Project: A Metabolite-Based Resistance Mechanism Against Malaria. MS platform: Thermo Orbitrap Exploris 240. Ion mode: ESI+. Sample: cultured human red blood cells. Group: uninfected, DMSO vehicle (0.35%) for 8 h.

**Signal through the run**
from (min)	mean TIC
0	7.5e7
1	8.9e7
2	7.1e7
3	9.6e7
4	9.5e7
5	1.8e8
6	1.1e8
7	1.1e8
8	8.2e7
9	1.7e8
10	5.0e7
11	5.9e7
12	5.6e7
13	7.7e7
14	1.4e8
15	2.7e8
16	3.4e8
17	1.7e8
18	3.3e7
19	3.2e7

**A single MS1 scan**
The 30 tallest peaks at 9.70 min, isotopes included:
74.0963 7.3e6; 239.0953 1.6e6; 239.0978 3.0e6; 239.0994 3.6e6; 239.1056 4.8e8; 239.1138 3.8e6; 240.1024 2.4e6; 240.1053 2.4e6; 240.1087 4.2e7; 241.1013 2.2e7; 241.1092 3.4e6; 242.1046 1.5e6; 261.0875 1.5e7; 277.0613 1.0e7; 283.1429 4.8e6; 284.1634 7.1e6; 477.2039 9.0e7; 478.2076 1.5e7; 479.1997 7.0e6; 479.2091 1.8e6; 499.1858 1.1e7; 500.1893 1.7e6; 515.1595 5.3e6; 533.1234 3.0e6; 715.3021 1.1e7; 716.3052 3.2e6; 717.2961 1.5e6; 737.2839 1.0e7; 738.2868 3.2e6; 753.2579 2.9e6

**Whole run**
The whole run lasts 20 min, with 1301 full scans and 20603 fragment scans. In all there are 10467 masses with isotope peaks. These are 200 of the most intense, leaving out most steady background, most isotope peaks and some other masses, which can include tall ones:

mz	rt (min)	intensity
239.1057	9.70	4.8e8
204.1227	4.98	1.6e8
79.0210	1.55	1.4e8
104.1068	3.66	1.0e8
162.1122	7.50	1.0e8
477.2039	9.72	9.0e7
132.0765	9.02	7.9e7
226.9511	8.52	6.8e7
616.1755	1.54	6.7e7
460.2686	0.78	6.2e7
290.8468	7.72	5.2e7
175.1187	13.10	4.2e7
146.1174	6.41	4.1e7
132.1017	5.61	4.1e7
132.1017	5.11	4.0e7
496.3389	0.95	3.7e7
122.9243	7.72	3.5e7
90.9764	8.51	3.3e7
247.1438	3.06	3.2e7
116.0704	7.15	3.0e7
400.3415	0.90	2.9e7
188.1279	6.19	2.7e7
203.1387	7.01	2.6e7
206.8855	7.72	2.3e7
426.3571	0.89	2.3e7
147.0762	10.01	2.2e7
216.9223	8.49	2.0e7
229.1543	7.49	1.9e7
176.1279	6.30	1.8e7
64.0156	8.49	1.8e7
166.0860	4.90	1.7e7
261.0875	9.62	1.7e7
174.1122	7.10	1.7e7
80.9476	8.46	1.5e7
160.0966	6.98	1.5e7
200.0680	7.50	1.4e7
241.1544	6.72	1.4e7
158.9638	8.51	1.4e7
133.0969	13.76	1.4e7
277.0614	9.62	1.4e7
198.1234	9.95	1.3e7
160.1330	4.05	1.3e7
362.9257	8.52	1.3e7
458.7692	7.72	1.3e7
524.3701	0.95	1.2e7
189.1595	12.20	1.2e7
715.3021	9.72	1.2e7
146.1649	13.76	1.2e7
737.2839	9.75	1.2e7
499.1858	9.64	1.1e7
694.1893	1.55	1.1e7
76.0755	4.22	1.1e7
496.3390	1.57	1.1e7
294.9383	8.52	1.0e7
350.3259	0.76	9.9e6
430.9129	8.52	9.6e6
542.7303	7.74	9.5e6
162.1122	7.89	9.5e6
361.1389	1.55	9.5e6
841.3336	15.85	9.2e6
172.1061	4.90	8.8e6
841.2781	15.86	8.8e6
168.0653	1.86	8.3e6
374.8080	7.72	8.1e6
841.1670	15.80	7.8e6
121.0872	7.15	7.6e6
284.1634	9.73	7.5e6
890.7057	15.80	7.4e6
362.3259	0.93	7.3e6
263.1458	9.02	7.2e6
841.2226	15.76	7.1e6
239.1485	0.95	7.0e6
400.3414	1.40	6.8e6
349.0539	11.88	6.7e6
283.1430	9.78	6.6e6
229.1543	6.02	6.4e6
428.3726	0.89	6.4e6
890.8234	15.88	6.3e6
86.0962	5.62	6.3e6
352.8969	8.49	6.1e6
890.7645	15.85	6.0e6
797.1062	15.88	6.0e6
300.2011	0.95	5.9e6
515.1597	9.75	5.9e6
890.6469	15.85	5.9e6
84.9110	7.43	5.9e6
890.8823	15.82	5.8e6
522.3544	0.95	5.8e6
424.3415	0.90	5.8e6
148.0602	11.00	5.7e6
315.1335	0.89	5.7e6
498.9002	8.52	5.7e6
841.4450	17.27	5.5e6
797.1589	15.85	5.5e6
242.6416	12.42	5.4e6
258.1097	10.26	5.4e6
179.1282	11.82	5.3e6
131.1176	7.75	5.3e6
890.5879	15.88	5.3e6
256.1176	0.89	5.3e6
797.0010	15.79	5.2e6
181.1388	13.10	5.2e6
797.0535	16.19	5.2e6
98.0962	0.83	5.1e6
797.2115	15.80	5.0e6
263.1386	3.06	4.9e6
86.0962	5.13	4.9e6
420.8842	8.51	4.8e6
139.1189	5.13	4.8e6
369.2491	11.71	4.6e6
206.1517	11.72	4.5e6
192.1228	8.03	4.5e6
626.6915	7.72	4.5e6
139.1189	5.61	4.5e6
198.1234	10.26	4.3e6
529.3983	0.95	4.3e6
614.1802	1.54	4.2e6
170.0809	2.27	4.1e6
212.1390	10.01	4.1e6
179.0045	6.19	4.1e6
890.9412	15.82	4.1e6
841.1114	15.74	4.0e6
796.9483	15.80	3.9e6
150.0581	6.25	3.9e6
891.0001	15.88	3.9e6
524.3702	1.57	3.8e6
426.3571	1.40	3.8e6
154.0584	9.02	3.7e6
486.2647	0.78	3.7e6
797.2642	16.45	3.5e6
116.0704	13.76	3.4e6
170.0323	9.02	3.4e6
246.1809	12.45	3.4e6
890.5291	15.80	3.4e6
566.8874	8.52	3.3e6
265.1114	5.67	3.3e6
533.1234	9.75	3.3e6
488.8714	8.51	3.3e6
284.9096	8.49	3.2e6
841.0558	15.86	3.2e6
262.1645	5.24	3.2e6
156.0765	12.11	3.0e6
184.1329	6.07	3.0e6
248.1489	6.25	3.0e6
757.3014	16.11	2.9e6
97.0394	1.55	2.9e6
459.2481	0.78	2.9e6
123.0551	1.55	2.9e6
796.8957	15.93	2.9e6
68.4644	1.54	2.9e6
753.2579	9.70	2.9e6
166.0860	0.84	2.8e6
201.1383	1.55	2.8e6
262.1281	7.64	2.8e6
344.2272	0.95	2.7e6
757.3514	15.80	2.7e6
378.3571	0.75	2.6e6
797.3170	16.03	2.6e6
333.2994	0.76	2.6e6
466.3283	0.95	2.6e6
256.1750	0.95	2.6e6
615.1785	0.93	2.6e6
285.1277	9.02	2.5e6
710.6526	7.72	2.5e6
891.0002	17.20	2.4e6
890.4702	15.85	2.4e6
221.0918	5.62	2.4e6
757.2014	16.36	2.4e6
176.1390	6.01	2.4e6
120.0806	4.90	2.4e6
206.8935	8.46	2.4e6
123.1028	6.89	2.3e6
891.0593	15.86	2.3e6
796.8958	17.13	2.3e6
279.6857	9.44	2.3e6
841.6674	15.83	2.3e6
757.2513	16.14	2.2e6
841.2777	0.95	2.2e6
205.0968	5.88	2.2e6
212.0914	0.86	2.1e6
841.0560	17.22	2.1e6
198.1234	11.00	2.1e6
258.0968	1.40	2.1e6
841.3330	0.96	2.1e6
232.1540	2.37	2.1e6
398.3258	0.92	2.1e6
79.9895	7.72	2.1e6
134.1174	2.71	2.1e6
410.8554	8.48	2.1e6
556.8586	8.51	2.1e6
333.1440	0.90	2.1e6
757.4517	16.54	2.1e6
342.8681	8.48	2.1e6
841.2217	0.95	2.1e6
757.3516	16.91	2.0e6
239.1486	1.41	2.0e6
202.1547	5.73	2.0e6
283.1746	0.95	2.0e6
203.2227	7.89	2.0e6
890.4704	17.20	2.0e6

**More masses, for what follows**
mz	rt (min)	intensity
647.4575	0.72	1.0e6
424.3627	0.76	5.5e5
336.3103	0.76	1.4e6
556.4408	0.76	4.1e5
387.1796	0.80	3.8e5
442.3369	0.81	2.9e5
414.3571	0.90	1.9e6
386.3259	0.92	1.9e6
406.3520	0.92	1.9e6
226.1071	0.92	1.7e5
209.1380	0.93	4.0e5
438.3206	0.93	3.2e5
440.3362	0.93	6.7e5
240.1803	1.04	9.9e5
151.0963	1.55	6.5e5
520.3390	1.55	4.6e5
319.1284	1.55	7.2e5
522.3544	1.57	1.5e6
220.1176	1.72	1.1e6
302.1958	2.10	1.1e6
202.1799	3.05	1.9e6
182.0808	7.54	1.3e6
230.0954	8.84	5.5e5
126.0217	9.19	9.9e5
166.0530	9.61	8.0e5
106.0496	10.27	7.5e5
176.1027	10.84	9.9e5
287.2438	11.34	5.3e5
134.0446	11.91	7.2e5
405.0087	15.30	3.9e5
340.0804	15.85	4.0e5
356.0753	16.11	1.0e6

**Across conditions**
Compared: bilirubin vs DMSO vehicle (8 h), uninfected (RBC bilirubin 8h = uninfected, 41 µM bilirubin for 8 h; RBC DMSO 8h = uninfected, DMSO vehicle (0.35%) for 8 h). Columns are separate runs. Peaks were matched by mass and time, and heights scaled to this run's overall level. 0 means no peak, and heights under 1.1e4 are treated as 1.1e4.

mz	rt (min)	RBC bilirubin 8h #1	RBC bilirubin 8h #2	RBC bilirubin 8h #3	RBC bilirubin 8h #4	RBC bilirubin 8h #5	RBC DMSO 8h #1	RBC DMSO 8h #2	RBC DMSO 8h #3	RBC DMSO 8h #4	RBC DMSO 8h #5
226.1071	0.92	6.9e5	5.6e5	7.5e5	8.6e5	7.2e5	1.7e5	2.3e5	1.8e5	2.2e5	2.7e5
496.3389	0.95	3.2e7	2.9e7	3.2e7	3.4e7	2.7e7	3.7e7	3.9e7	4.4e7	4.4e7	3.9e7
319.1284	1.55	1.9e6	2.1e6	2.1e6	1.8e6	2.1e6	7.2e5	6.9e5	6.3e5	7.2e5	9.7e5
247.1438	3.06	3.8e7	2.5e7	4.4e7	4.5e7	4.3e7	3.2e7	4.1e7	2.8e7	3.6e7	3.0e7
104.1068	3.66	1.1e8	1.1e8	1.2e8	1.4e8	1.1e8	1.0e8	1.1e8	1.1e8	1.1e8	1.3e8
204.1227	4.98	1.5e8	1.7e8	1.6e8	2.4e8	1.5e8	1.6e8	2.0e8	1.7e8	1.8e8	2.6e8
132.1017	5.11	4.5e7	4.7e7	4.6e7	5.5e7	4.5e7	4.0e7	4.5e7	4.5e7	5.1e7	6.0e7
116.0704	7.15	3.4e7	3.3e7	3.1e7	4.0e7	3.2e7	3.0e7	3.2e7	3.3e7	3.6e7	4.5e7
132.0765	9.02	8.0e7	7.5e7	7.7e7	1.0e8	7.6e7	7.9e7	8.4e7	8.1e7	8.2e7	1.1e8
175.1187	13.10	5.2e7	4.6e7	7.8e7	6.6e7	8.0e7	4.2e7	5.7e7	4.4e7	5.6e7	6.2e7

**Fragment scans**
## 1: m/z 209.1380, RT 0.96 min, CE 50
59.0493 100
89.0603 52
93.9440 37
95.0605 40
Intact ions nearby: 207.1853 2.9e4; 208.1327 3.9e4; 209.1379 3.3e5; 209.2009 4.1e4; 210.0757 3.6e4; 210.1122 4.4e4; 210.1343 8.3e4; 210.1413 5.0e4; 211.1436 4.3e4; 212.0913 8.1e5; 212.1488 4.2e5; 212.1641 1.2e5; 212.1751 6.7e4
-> [M+H]+ of C9H20O5, probably COCCOCCOCCOCCO. Class: Organooxygen compounds.
Candidates for C9H20O5 [M+H]+, with the chance of each:
COCCOCCOCCOCCO: 0.76
something else: 0.24
Peaks:
59.0493 = C3H7O+ (loss of C6H14O4)
89.0603 = C4H9O2+ (loss of C5H12O3)

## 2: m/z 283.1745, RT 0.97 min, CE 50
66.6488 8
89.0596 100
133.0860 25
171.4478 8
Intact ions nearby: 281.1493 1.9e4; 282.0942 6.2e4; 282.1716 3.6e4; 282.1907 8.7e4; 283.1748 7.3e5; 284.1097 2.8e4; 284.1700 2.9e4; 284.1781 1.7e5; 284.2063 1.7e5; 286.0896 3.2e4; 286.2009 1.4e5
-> C12H26O7, seen as [M+H]+; assigned to Hexaethylene glycol, OCCOCCOCCOCCOCCOCCO. Class: Organooxygen compounds.
Candidates for C12H26O7 [M+H]+, with the chance of each:
Hexaethylene glycol, OCCOCCOCCOCCOCCOCCO: 0.94
something else: 0.06
Peaks:
89.0596 = C4H9O2+ (*CCOCCO)
133.0860 = C6H13O3+ (*CCOCCOCCO)

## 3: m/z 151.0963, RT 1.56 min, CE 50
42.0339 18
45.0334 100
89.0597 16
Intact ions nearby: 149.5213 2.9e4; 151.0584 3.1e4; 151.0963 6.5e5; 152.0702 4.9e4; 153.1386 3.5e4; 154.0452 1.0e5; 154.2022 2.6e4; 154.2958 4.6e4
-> Tentatively Triethylene glycol, OCCOCCOCCO (C6H14O4, [M+H]+). Class: Organooxygen compounds.
Candidates for C6H14O4 [M+H]+, with the chance of each:
Triethylene glycol, OCCOCCOCCO: 0.55
something else: 0.45
Peaks:
45.0334 = C2H5O+ (loss of C4H10O3)
89.0597 = C4H9O2+ (loss of C2H6O2)

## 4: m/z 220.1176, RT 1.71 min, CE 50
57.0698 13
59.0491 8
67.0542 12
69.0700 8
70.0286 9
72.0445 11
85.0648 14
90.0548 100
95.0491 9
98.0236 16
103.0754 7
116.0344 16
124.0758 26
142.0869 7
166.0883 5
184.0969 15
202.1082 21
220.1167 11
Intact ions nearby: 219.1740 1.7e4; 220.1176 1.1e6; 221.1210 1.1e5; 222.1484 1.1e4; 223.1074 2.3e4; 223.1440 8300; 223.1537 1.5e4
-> [M+H]+ of pantothenic acid (C9H17NO5); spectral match. CC(C)(CO)C(O)C(=O)NCCC(=O)O. Class: Organic oxygen compounds > Organooxygen compounds.
Peaks:
57.0698 = C4H9+ (loss of C5H9NO5)
59.0491 = C3H7O+ (loss of C6H11NO4)
67.0542 = C5H7+ (loss of C4H11NO5)
69.0700 = C5H9+ (loss of C4H9NO5)
70.0286 = C3H4NO+ (loss of C6H14O4)
72.0445 = C3H6NO+ (loss of C6H12O4)
85.0648 = C5H9O+ (loss of C4H9NO4)
90.0548 = C3H8NO2+ (loss of C6H10O3)
95.0491 = C6H7O+
98.0236 = C4H4NO2+
103.0754 = C5H11O2+ (*C(O)C(C)(C)CO)
116.0344 = C4H6NO3+ (*C(=O)NCCC(=O)O)
124.0758 = C7H10NO+
142.0869 = C7H12NO2+ (loss of C2H6O3)
184.0969 = C9H14NO3+ (loss of 2 H2O)
202.1082 = C9H16NO4+ (loss of H2O)
220.1167 = precursor

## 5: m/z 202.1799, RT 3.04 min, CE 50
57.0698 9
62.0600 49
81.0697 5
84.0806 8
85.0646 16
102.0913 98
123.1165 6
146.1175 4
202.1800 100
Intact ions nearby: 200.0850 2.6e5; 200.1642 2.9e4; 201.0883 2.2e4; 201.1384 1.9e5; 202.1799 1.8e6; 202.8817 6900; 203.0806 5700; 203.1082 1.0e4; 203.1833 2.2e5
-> Putatively 4-Hydroxy-1-(2-hydroxyethyl)-2,2,6,6-tetramethylpiperidine (C11H23NO2, [M+H]+): CC1(C)CC(O)CC(C)(C)N1CCO.
Peaks:
57.0698 = C4H9+ (loss of C7H15NO2)
62.0600 = C2H8NO+ (loss of C9H16O)
81.0697 = C6H9+
84.0806 = C5H10N+ tetrahydropyridinium (piperidine type)
85.0646 = C5H9O+ (loss of C6H15NO)
102.0913 = C5H12NO+ (loss of C6H12O)
123.1165 = C9H15+
146.1175 = C7H16NO2+ (loss of C4H8)
202.1800 = precursor

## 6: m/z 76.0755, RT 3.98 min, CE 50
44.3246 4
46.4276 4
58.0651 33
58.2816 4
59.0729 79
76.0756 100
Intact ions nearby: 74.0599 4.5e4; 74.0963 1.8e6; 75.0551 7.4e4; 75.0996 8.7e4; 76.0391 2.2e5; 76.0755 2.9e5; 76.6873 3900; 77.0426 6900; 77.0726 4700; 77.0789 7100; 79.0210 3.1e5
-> C3H9NO, seen as [M+H]+; assigned to Trimethylamine N-oxide, C[N+](C)(C)[O-]. Class: Organonitrogen compounds.
Candidates for C3H9NO [M+H]+, with the chance of each:
Trimethylamine N-oxide, C[N+](C)(C)[O-]: 0.90
something else: 0.10
Peaks:
58.0651 = C3H8N+ (loss of H2O)
76.0756 = precursor

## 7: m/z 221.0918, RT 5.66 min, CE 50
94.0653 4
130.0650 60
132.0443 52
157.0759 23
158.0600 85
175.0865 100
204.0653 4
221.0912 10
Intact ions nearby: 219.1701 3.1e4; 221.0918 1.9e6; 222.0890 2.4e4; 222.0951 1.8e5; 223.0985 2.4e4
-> Tentatively Oxindolylalanine, NC(CC1C(=O)Nc2ccccc21)C(=O)O (C11H12N2O3, [M+H]+). Class: Indoles and derivatives.
Candidates for C11H12N2O3 [M+H]+, with the chance of each:
Oxindolylalanine, NC(CC1C(=O)Nc2ccccc21)C(=O)O: 0.64
O=C(O)C1CC2c3ccccc3NOC2N1: 0.04
2-(3-amino-2-oxo-3,4-dihydro-1H-quinolin-4-yl)acetic acid, NC1C(=O)Nc2ccccc2C1CC(=O)O: 0.04
O=C(O)C1CC2(O)c3ccccc3NC2N1: 0.03
something else: 0.25
Peaks:
94.0653 = C6H8N+ (loss of C5H5NO3)
130.0650 = C9H8N+ (loss of C2H5NO3)
132.0443 = C8H6NO+ (loss of C3H7NO2)
157.0759 = C10H9N2+ (loss of CH2O2 + H2O)
158.0600 = C10H8NO+ (loss of CH5NO2)
175.0865 = C10H11N2O+ (loss of CH2O2)
221.0912 = precursor

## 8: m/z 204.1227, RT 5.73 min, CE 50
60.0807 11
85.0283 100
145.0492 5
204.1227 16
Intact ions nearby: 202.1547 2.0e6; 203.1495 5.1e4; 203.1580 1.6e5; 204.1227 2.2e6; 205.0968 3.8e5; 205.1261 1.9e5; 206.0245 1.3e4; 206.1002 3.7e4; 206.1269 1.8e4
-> [M+H]+, C9H17NO4, [O-]C(=O)CC(C[N+](C)(C)C)OC(C)=O, Acetylcarnitine [level 2] Shorthand CAR 2:0. (Fatty Acyls).
Peaks:
60.0807 = C3H10N+ protonated trimethylamine
85.0283 = C4H5O2+ acylcarnitine marker
145.0492 = C6H9O4+ (loss of C3H9N)
204.1227 = precursor

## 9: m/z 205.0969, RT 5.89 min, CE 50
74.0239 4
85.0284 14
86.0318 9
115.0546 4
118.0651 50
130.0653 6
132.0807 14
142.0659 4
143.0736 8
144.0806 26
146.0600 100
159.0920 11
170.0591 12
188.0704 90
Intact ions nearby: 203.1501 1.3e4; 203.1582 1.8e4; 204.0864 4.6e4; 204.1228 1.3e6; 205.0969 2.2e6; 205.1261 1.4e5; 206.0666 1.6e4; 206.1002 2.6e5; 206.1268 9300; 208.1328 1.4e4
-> Putatively Tryptophan (C11H12N2O2, [M+H]+): NC(Cc1c[nH]c2ccccc12)C(=O)O. Compound class: Organoheterocyclic compounds / Indoles and derivatives.
Peaks:
74.0239 = C2H4NO2+ (loss of C9H9N)
115.0546 = C9H7+ (loss of C2H6N2O2)
118.0651 = C8H8N+ (*c1c[nH]c2ccccc12)
130.0653 = C9H8N+ indolylmethyl (quinolinium)
132.0807 = C9H10N+ (*Cc1c[nH]c2ccccc12)
142.0659 = C10H8N+ (loss of CH5NO2)
144.0806 = C10H10N+ (loss of CH3NO2)
146.0600 = C9H8NO+ (loss of C2H5NO)
159.0920 = C10H11N2+ tryptophan immonium
170.0591 = C11H8NO+ (loss of H2O + NH3)
188.0704 = C11H10NO2+ (loss of NH3)

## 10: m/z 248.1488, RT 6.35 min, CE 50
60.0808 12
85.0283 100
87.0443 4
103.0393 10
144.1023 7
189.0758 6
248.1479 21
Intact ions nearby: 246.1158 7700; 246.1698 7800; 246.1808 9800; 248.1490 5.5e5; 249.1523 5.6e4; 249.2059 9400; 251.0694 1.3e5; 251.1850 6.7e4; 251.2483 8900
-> C11H21NO5, seen as [M+H]+: CAR 4:0;O. Class: acylcarnitine.
Peaks:
60.0808 = C3H10N+ (loss of C8H12O5)
85.0283 = C4H5O2+ (loss of C7H17NO3)
103.0393 = C4H7O3+ (loss of C7H15NO2)
144.1023 = C7H14NO2+ (loss of C4H8O3)
189.0758 = C8H13O5+ (loss of C3H9N)
248.1479 = precursor

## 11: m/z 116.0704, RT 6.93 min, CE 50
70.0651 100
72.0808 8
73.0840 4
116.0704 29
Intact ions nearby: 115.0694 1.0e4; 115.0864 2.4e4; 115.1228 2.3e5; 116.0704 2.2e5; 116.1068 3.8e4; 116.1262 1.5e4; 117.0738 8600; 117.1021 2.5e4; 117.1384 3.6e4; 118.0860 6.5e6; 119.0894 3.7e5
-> C5H9NO2, seen as [M+H]+; assigned to Proline, O=C(O)C1CCCN1. Class: Carboxylic acids and derivatives.
Candidates for C5H9NO2 [M+H]+, with the chance of each:
Proline, O=C(O)C1CCCN1: 0.96
something else: 0.04
Peaks:
70.0651 = C4H8N+ pyrrolinium (proline/pyrrolidine immonium)
72.0808 = C4H10N+ (loss of CO2)
116.0704 = precursor

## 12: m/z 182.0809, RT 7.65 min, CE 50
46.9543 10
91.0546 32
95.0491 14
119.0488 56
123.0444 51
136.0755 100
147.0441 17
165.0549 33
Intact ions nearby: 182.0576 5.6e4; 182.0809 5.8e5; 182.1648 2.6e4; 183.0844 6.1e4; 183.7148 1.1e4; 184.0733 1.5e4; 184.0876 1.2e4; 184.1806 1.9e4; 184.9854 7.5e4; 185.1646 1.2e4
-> Neutral formula C9H11NO3 ([M+H]+); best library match Tyrosine, SMILES c1cc(O)ccc1CC(N)C(=O)O. Compound class: Organic acids and derivatives / Carboxylic acids and derivatives.
Peaks:
91.0546 = C7H7+ (loss of C2H5NO3)
95.0491 = C6H7O+ (loss of C3H5NO2)
119.0488 = C8H7O+ (loss of CH5NO2)
123.0444 = C7H7O2+ (loss of C2H5NO)
136.0755 = C8H10NO+ (loss of CH2O2)
147.0441 = C9H7O2+ (loss of H2O + NH3)
165.0549 = C9H9O3+ (loss of NH3)

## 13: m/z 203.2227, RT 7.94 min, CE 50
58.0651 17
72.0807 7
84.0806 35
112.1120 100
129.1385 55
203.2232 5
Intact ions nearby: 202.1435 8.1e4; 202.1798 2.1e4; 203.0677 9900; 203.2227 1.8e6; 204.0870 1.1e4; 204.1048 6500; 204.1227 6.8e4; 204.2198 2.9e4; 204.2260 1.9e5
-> [M+H]+ of Spermine (C10H26N4); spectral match. NCCCNCCCCNCCCN. (Organonitrogen compounds).
Peaks:
58.0651 = C3H8N+ (loss of C7H19N3)
72.0807 = C4H10N+ (loss of C6H17N3)
84.0806 = C5H10N+
129.1385 = C7H17N2+ (*CCCCNCCCN)
203.2232 = precursor

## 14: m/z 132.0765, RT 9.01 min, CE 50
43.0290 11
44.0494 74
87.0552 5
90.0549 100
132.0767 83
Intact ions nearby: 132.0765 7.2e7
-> Creatine, C4H9N3O2, [M+H]+, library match (level 2). SMILES CN(CC(=O)O)C(=N)N. Belongs to Carboxylic acids and derivatives.
Peaks:
44.0494 = C2H6N+ (loss of C2H4N2O2)
87.0552 = C3H7N2O+ (loss of CH3NO)
90.0549 = C3H8NO2+ (loss of CH2N2)
132.0767 = precursor

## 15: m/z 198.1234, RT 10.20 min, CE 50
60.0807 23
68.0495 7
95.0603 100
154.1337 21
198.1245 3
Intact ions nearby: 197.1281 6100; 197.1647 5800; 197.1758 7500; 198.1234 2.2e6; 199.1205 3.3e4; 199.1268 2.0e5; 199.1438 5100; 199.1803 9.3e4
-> [M+H]+ of C9H15N3O2, probably Hercynine, C[N+](C)(C)C(Cc1cnc[nH]1)C(=O)[O-]. Class: Carboxylic acids and derivatives.
Candidates for C9H15N3O2 [M+H]+, with the chance of each:
Hercynine, C[N+](C)(C)C(Cc1cnc[nH]1)C(=O)[O-]: 0.71
something else: 0.29
Peaks:
60.0807 = C3H10N+ protonated trimethylamine
68.0495 = C4H6N+ (loss of C5H10N2O2)
95.0603 = C5H7N2+ (loss of C4H9NO2)
154.1337 = C8H16N3+ (loss of CO2)
198.1245 = precursor

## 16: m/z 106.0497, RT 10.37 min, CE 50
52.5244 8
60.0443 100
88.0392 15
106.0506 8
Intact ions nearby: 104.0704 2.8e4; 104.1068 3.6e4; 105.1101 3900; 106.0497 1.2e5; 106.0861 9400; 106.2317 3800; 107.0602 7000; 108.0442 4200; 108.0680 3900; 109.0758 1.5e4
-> C3H7NO3, seen as [M+H]+; assigned to SERINE, NC(CO)C(=O)O. Class: Carboxylic acids and derivatives.
Candidates for C3H7NO3 [M+H]+, with the chance of each:
SERINE, NC(CO)C(=O)O: 0.92
something else: 0.08
Peaks:
60.0443 = C2H6NO+ (loss of CH2O2)
88.0392 = C3H6NO2+ (loss of H2O)
106.0506 = precursor

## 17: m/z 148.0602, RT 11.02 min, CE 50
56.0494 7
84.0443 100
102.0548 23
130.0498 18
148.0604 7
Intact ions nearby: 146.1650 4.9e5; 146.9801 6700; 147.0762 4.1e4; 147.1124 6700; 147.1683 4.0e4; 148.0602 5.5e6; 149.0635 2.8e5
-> [M+H]+, C5H9NO4, O=C(O)CCC(N)C(=O)O, glutamic acid [level 2]. Compound class: Organic acids and derivatives > Carboxylic acids and derivatives.
Peaks:
56.0494 = C3H6N+ (loss of C2H4O4)
84.0443 = C4H6NO+ (loss of CH2O2 + H2O)
102.0548 = C4H8NO2+ (loss of CH2O2)
130.0498 = C5H8NO3+ (loss of H2O)
148.0604 = precursor

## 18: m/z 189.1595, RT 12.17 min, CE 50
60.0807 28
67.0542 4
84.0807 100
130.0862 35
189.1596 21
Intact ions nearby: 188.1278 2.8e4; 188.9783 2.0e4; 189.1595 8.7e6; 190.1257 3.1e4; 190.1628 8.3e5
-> [M+H]+ of Nepsilon,nepsilon,nepsilon-trimethyllysine (C9H20N2O2); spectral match. C(CCC(N)C(=O)[O-])C[N+](C)(C)C. Belongs to Organic acids and derivatives > Carboxylic acids and derivatives.
Peaks:
60.0807 = C3H10N+ protonated trimethylamine
67.0542 = C5H7+
84.0807 = C5H10N+ (loss of C4H11NO2)
130.0862 = C6H12NO2+ (loss of C3H9N)
189.1596 = precursor

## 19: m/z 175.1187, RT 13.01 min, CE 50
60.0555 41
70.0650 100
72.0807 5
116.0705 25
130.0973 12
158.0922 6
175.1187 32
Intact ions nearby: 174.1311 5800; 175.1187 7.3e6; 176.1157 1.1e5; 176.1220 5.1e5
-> [M+H]+, C6H14N4O2, N=C(N)NCCCC(N)C(=O)O, Arginine [level 2]. Belongs to Carboxylic acids and derivatives.
Peaks:
70.0650 = C4H8N+ (loss of C2H7N3O2)
72.0807 = C4H10N+ (loss of C2H5N3O2)
116.0705 = C5H10NO2+ (*CCCC(N)C(=O)O)
130.0973 = C5H12N3O+ (loss of CH3NO)
158.0922 = C6H12N3O2+ (loss of NH3)
175.1187 = precursor

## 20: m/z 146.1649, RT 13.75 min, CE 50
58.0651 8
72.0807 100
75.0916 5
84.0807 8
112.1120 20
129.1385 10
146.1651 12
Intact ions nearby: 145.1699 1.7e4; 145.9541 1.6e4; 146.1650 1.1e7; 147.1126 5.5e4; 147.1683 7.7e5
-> C7H19N3, seen as [M+H]+. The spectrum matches spermidine, C(CN)CNCCCCN (MSI level 2). (Organic nitrogen compounds / Organonitrogen compounds).
Peaks:
58.0651 = C3H8N+ (loss of C4H12N2)
72.0807 = C4H10N+ (*CCCCN)
75.0916 = C3H11N2+ (loss of C4H9N)
129.1385 = C7H17N2+ (loss of NH3)
146.1651 = precursor

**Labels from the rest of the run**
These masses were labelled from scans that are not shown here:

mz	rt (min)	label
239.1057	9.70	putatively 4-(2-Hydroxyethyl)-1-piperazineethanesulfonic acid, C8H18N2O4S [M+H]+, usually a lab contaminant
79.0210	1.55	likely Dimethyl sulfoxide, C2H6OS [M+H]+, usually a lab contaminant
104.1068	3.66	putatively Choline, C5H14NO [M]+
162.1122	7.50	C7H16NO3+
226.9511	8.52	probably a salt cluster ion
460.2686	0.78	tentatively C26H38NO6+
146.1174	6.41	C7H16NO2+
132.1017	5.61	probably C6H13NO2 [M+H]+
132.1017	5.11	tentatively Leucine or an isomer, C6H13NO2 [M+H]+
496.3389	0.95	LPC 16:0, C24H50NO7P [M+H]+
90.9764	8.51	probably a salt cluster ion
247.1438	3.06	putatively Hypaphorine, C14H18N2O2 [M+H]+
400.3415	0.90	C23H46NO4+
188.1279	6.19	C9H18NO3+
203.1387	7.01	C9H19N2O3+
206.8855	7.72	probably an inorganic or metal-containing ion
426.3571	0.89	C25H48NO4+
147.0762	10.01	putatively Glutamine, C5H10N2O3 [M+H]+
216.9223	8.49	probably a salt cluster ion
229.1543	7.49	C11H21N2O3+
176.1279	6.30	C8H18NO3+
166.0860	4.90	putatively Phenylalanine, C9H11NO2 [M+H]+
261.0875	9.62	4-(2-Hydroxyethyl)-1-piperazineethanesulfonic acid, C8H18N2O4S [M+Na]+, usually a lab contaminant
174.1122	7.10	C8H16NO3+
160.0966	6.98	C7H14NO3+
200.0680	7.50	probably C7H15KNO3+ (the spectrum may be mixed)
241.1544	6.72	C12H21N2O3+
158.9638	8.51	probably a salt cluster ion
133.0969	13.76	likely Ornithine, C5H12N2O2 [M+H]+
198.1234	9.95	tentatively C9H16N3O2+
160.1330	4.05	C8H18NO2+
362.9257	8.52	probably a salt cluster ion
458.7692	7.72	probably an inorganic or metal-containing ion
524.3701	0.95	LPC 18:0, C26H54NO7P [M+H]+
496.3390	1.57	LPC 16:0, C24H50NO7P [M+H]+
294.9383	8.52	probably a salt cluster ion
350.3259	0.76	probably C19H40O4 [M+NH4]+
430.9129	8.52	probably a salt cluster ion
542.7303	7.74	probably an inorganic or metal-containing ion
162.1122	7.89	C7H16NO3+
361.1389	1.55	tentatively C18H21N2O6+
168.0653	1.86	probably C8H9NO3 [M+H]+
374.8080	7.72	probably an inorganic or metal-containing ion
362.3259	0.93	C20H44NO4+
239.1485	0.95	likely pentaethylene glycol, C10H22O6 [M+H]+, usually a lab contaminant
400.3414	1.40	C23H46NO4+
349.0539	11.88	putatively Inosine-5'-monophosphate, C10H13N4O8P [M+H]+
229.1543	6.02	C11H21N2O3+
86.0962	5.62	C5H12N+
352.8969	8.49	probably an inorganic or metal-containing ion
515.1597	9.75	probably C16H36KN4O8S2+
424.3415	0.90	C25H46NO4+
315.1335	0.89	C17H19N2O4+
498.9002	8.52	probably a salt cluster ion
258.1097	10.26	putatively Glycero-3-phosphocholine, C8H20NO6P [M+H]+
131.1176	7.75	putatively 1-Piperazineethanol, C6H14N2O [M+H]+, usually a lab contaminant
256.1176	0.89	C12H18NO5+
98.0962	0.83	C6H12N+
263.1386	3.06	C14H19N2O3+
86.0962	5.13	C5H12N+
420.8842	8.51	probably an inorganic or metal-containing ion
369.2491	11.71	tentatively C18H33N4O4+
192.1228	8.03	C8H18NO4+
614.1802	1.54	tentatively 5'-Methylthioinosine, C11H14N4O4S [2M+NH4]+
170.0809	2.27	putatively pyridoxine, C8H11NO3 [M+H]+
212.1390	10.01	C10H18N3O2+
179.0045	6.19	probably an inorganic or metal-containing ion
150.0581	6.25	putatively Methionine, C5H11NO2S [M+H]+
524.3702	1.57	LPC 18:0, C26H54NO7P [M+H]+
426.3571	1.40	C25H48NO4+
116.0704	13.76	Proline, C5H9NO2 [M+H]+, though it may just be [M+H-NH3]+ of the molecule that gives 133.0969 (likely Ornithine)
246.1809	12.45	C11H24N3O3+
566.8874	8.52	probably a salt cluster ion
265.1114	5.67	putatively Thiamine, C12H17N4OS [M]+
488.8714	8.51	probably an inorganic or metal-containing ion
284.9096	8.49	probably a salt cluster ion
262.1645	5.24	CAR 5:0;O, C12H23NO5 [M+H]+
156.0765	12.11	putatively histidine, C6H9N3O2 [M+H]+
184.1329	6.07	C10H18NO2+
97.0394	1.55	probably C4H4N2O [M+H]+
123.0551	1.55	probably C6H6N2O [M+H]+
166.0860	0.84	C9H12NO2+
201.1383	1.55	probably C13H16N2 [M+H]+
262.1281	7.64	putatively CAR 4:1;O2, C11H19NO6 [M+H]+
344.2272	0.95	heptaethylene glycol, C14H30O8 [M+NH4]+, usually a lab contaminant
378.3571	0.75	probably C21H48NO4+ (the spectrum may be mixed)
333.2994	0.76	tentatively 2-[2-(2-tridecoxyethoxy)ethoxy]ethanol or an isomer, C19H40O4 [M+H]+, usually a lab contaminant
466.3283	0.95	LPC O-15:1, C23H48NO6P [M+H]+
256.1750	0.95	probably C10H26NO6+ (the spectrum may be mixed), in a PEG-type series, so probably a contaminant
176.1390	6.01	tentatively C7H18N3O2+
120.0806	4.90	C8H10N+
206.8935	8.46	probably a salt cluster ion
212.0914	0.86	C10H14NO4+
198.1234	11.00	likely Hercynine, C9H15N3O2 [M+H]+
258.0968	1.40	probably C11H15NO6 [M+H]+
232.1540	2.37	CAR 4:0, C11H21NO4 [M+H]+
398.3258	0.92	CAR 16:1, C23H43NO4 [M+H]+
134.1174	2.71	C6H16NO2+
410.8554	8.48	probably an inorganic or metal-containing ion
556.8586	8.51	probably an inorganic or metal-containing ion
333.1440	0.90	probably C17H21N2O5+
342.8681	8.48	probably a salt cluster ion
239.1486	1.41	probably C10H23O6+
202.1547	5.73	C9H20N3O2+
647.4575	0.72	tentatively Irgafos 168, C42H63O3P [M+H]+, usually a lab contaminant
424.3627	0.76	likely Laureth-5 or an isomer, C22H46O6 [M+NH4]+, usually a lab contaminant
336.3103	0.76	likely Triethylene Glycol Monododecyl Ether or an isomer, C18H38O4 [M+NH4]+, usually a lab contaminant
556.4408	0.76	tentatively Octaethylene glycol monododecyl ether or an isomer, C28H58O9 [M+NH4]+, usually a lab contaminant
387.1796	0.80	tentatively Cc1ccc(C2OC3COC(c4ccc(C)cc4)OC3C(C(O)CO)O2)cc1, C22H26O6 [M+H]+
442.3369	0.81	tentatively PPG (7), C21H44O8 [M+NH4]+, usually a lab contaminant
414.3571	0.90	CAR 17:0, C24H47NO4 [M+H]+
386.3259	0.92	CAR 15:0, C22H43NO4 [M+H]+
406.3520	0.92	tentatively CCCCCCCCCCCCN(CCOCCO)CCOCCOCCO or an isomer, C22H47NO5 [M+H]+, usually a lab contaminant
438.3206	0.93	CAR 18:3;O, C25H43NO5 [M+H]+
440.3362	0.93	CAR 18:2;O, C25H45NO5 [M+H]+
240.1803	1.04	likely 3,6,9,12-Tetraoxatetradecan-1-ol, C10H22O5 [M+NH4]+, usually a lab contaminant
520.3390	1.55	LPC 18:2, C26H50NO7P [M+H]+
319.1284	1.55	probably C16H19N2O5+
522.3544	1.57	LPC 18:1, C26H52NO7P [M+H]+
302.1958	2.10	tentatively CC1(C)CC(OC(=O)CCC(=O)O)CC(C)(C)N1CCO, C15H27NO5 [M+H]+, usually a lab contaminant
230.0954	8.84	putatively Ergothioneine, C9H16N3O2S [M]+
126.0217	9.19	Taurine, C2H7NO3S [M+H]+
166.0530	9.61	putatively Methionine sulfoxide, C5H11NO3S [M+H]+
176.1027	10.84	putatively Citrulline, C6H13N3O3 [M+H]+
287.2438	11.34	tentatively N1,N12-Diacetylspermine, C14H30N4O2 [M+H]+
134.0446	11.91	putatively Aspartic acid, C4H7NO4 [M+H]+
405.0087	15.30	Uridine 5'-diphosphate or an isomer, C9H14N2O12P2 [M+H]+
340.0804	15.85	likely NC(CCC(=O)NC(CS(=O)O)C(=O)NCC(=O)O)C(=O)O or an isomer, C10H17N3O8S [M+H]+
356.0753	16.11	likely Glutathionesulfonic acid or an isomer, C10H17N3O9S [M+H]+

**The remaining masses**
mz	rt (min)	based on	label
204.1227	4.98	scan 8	putatively Acetylcarnitine, C9H17NO4 [M+H]+
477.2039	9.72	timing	probably [2M+H]+ of the molecule that gives 239.1057 (C8H18N2O4S), usually a lab contaminant
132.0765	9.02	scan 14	putatively Creatine, C4H9N3O2 [M+H]+
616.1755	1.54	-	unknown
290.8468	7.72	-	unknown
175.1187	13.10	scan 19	putatively Arginine, C6H14N4O2 [M+H]+
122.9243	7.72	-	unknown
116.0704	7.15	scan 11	Proline, C5H9NO2 [M+H]+
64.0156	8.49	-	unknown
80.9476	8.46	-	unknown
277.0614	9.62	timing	probably [M+K]+ of the molecule that gives 261.0875 (C8H18N2O4S), usually a lab contaminant
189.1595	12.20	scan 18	putatively Nepsilon,nepsilon,nepsilon-trimethyllysine, C9H20N2O2 [M+H]+
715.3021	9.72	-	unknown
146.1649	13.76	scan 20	putatively spermidine, C7H19N3 [M+H]+
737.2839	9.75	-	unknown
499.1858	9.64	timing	probably [2M+Na]+ of the molecule that gives 261.0875 (C8H18N2O4S), usually a lab contaminant
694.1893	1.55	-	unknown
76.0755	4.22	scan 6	Trimethylamine N-oxide, C3H9NO [M+H]+
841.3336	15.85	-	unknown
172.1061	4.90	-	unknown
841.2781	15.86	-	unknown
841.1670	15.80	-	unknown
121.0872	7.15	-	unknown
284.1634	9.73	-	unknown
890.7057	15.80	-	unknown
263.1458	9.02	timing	probably [2M+H]+ of the molecule that gives 132.0765 (putatively Creatine)
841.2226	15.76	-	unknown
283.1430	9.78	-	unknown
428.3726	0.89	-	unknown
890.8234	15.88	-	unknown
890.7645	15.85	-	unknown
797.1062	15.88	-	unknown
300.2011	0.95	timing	probably [M+NH4]+ of the molecule that gives 283.1746 (Hexaethylene glycol), usually a lab contaminant
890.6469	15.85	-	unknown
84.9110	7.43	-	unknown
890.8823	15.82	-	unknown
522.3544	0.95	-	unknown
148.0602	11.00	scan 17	putatively glutamic acid, C5H9NO4 [M+H]+
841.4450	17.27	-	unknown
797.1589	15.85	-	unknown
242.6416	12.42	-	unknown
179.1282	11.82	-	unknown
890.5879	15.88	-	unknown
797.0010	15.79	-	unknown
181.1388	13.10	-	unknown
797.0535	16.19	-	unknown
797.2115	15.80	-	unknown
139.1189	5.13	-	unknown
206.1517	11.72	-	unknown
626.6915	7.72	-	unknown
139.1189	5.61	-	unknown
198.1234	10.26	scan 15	likely Hercynine, C9H15N3O2 [M+H]+
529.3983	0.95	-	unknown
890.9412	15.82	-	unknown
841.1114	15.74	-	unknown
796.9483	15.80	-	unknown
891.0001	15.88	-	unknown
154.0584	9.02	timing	probably [M+Na]+ of the molecule that gives 132.0765 (putatively Creatine)
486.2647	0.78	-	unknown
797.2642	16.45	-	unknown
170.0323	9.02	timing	probably [M+K]+ of the molecule that gives 132.0765 (putatively Creatine)
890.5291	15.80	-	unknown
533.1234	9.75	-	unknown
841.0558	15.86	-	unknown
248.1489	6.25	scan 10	putatively CAR 4:0;O, C11H21NO5 [M+H]+
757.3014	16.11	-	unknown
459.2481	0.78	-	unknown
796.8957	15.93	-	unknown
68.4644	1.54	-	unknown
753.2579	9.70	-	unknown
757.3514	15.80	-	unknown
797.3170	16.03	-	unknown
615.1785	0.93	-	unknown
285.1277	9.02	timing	probably [2M+Na]+ of the molecule that gives 132.0765 (putatively Creatine)
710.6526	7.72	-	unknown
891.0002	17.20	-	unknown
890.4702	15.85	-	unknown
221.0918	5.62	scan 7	tentatively Oxindolylalanine, C11H12N2O3 [M+H]+
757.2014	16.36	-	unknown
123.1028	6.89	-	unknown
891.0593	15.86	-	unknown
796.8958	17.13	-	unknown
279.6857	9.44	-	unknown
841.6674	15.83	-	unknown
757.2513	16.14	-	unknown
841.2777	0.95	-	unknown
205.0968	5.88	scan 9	putatively Tryptophan, C11H12N2O2 [M+H]+
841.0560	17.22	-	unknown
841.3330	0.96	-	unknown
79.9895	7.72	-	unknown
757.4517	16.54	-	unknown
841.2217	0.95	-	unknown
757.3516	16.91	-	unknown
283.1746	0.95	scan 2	Hexaethylene glycol, C12H26O7 [M+H]+, usually a lab contaminant
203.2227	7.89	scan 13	putatively Spermine, C10H26N4 [M+H]+
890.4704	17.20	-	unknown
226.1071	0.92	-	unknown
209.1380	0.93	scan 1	likely COCCOCCOCCOCCO, C9H20O5 [M+H]+, usually a lab contaminant
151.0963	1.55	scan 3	tentatively Triethylene glycol, C6H14O4 [M+H]+, usually a lab contaminant
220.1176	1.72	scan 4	putatively pantothenic acid, C9H17NO5 [M+H]+
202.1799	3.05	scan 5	putatively 4-Hydroxy-1-(2-hydroxyethyl)-2,2,6,6-tetramethylpiperidine, C11H23NO2 [M+H]+, usually a lab contaminant
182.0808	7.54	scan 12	putatively Tyrosine, C9H11NO3 [M+H]+
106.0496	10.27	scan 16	SERINE, C3H7NO3 [M+H]+

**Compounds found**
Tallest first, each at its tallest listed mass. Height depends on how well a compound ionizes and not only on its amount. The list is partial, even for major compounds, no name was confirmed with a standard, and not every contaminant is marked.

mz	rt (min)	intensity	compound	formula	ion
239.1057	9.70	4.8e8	putatively 4-(2-Hydroxyethyl)-1-piperazineethanesulfonic acid, usually a lab contaminant	C8H18N2O4S	[M+H]+
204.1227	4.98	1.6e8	putatively Acetylcarnitine	C9H17NO4	[M+H]+
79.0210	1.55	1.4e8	likely Dimethyl sulfoxide, usually a lab contaminant	C2H6OS	[M+H]+
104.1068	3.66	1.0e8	putatively Choline	C5H14NO	[M]+
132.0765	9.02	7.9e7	putatively Creatine	C4H9N3O2	[M+H]+
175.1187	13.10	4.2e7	putatively Arginine	C6H14N4O2	[M+H]+
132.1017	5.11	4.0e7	tentatively Leucine or an isomer	C6H13NO2	[M+H]+
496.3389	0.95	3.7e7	LPC 16:0	C24H50NO7P	[M+H]+
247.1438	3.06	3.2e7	putatively Hypaphorine	C14H18N2O2	[M+H]+
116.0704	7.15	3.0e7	Proline	C5H9NO2	[M+H]+
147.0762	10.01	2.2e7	putatively Glutamine	C5H10N2O3	[M+H]+
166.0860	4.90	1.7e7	putatively Phenylalanine	C9H11NO2	[M+H]+
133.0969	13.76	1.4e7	likely Ornithine	C5H12N2O2	[M+H]+
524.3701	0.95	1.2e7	LPC 18:0	C26H54NO7P	[M+H]+
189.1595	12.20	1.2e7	putatively Nepsilon,nepsilon,nepsilon-trimethyllysine	C9H20N2O2	[M+H]+
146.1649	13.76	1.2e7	putatively spermidine	C7H19N3	[M+H]+
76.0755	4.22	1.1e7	Trimethylamine N-oxide	C3H9NO	[M+H]+
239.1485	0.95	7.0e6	likely pentaethylene glycol, usually a lab contaminant	C10H22O6	[M+H]+
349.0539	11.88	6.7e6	putatively Inosine-5'-monophosphate	C10H13N4O8P	[M+H]+
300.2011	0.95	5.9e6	Hexaethylene glycol, usually a lab contaminant	C12H26O7	probably [M+NH4]+
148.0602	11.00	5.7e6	putatively glutamic acid	C5H9NO4	[M+H]+
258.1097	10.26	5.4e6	putatively Glycero-3-phosphocholine	C8H20NO6P	[M+H]+
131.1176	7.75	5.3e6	putatively 1-Piperazineethanol, usually a lab contaminant	C6H14N2O	[M+H]+
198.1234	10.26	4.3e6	likely Hercynine	C9H15N3O2	[M+H]+
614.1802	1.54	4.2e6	tentatively 5'-Methylthioinosine	C11H14N4O4S	[2M+NH4]+
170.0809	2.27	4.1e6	putatively pyridoxine	C8H11NO3	[M+H]+
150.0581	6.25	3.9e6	putatively Methionine	C5H11NO2S	[M+H]+
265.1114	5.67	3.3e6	putatively Thiamine	C12H17N4OS	[M]+
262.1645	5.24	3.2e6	CAR 5:0;O	C12H23NO5	[M+H]+
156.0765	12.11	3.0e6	putatively histidine	C6H9N3O2	[M+H]+
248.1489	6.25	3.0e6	putatively CAR 4:0;O	C11H21NO5	[M+H]+
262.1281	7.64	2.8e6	putatively CAR 4:1;O2	C11H19NO6	[M+H]+
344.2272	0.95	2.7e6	heptaethylene glycol, usually a lab contaminant	C14H30O8	[M+NH4]+
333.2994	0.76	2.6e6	tentatively 2-[2-(2-tridecoxyethoxy)ethoxy]ethanol or an isomer, usually a lab contaminant	C19H40O4	[M+H]+
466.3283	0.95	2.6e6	LPC O-15:1	C23H48NO6P	[M+H]+
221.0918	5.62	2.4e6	tentatively Oxindolylalanine	C11H12N2O3	[M+H]+
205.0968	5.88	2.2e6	putatively Tryptophan	C11H12N2O2	[M+H]+
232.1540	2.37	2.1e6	CAR 4:0	C11H21NO4	[M+H]+
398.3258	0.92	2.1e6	CAR 16:1	C23H43NO4	[M+H]+
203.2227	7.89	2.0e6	putatively Spermine	C10H26N4	[M+H]+
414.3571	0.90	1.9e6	CAR 17:0	C24H47NO4	[M+H]+
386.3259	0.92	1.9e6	CAR 15:0	C22H43NO4	[M+H]+
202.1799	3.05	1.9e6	putatively 4-Hydroxy-1-(2-hydroxyethyl)-2,2,6,6-tetramethylpiperidine, usually a lab contaminant	C11H23NO2	[M+H]+
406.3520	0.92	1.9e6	tentatively CCCCCCCCCCCCN(CCOCCO)CCOCCOCCO or an isomer, usually a lab contaminant	C22H47NO5	[M+H]+
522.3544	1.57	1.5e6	LPC 18:1	C26H52NO7P	[M+H]+
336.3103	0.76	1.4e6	likely Triethylene Glycol Monododecyl Ether or an isomer, usually a lab contaminant	C18H38O4	[M+NH4]+
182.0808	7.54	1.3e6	putatively Tyrosine	C9H11NO3	[M+H]+
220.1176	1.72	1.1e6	putatively pantothenic acid	C9H17NO5	[M+H]+
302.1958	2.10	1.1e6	tentatively CC1(C)CC(OC(=O)CCC(=O)O)CC(C)(C)N1CCO, usually a lab contaminant	C15H27NO5	[M+H]+
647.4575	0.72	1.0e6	tentatively Irgafos 168, usually a lab contaminant	C42H63O3P	[M+H]+
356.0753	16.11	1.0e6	likely Glutathionesulfonic acid or an isomer	C10H17N3O9S	[M+H]+
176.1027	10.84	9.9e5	putatively Citrulline	C6H13N3O3	[M+H]+
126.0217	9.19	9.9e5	Taurine	C2H7NO3S	[M+H]+
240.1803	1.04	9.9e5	likely 3,6,9,12-Tetraoxatetradecan-1-ol, usually a lab contaminant	C10H22O5	[M+NH4]+
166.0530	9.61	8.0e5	putatively Methionine sulfoxide	C5H11NO3S	[M+H]+
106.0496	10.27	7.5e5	SERINE	C3H7NO3	[M+H]+
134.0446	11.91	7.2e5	putatively Aspartic acid	C4H7NO4	[M+H]+
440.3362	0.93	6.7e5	CAR 18:2;O	C25H45NO5	[M+H]+
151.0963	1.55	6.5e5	tentatively Triethylene glycol, usually a lab contaminant	C6H14O4	[M+H]+
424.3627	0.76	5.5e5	likely Laureth-5 or an isomer, usually a lab contaminant	C22H46O6	[M+NH4]+
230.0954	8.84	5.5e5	putatively Ergothioneine	C9H16N3O2S	[M]+
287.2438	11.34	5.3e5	tentatively N1,N12-Diacetylspermine	C14H30N4O2	[M+H]+
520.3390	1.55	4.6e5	LPC 18:2	C26H50NO7P	[M+H]+
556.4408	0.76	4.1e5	tentatively Octaethylene glycol monododecyl ether or an isomer, usually a lab contaminant	C28H58O9	[M+NH4]+
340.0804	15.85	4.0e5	likely NC(CCC(=O)NC(CS(=O)O)C(=O)NCC(=O)O)C(=O)O or an isomer	C10H17N3O8S	[M+H]+
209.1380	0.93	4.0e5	likely COCCOCCOCCOCCO, usually a lab contaminant	C9H20O5	[M+H]+
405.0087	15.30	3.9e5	Uridine 5'-diphosphate or an isomer	C9H14N2O12P2	[M+H]+
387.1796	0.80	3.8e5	tentatively Cc1ccc(C2OC3COC(c4ccc(C)cc4)OC3C(C(O)CO)O2)cc1	C22H26O6	[M+H]+
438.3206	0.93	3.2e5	CAR 18:3;O	C25H43NO5	[M+H]+
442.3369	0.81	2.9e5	tentatively PPG (7), usually a lab contaminant	C21H44O8	[M+NH4]+

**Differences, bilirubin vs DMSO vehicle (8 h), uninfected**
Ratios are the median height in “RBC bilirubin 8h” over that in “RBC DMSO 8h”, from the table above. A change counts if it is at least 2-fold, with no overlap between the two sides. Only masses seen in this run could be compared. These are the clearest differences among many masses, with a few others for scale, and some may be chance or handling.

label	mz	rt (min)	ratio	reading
unknown	226.1071	0.92	3.3	more in RBC bilirubin 8h
probably C16H19N2O5+	319.1284	1.55	2.9	more in RBC bilirubin 8h
putatively Hypaphorine, C14H18N2O2 [M+H]+	247.1438	3.06	1.3	not clearly different
putatively Arginine, C6H14N4O2 [M+H]+	175.1187	13.10	1.2	not clearly different
tentatively Leucine or an isomer, C6H13NO2 [M+H]+	132.1017	5.11	1	not clearly different
putatively Choline, C5H14NO [M]+	104.1068	3.66	1	not clearly different
Proline, C5H9NO2 [M+H]+	116.0704	7.15	1	not clearly different
putatively Creatine, C4H9N3O2 [M+H]+	132.0765	9.02	0.94	not clearly different
putatively Acetylcarnitine, C9H17NO4 [M+H]+	204.1227	4.98	0.89	not clearly different
LPC 16:0, C24H50NO7P [M+H]+	496.3389	0.95	0.82	not clearly different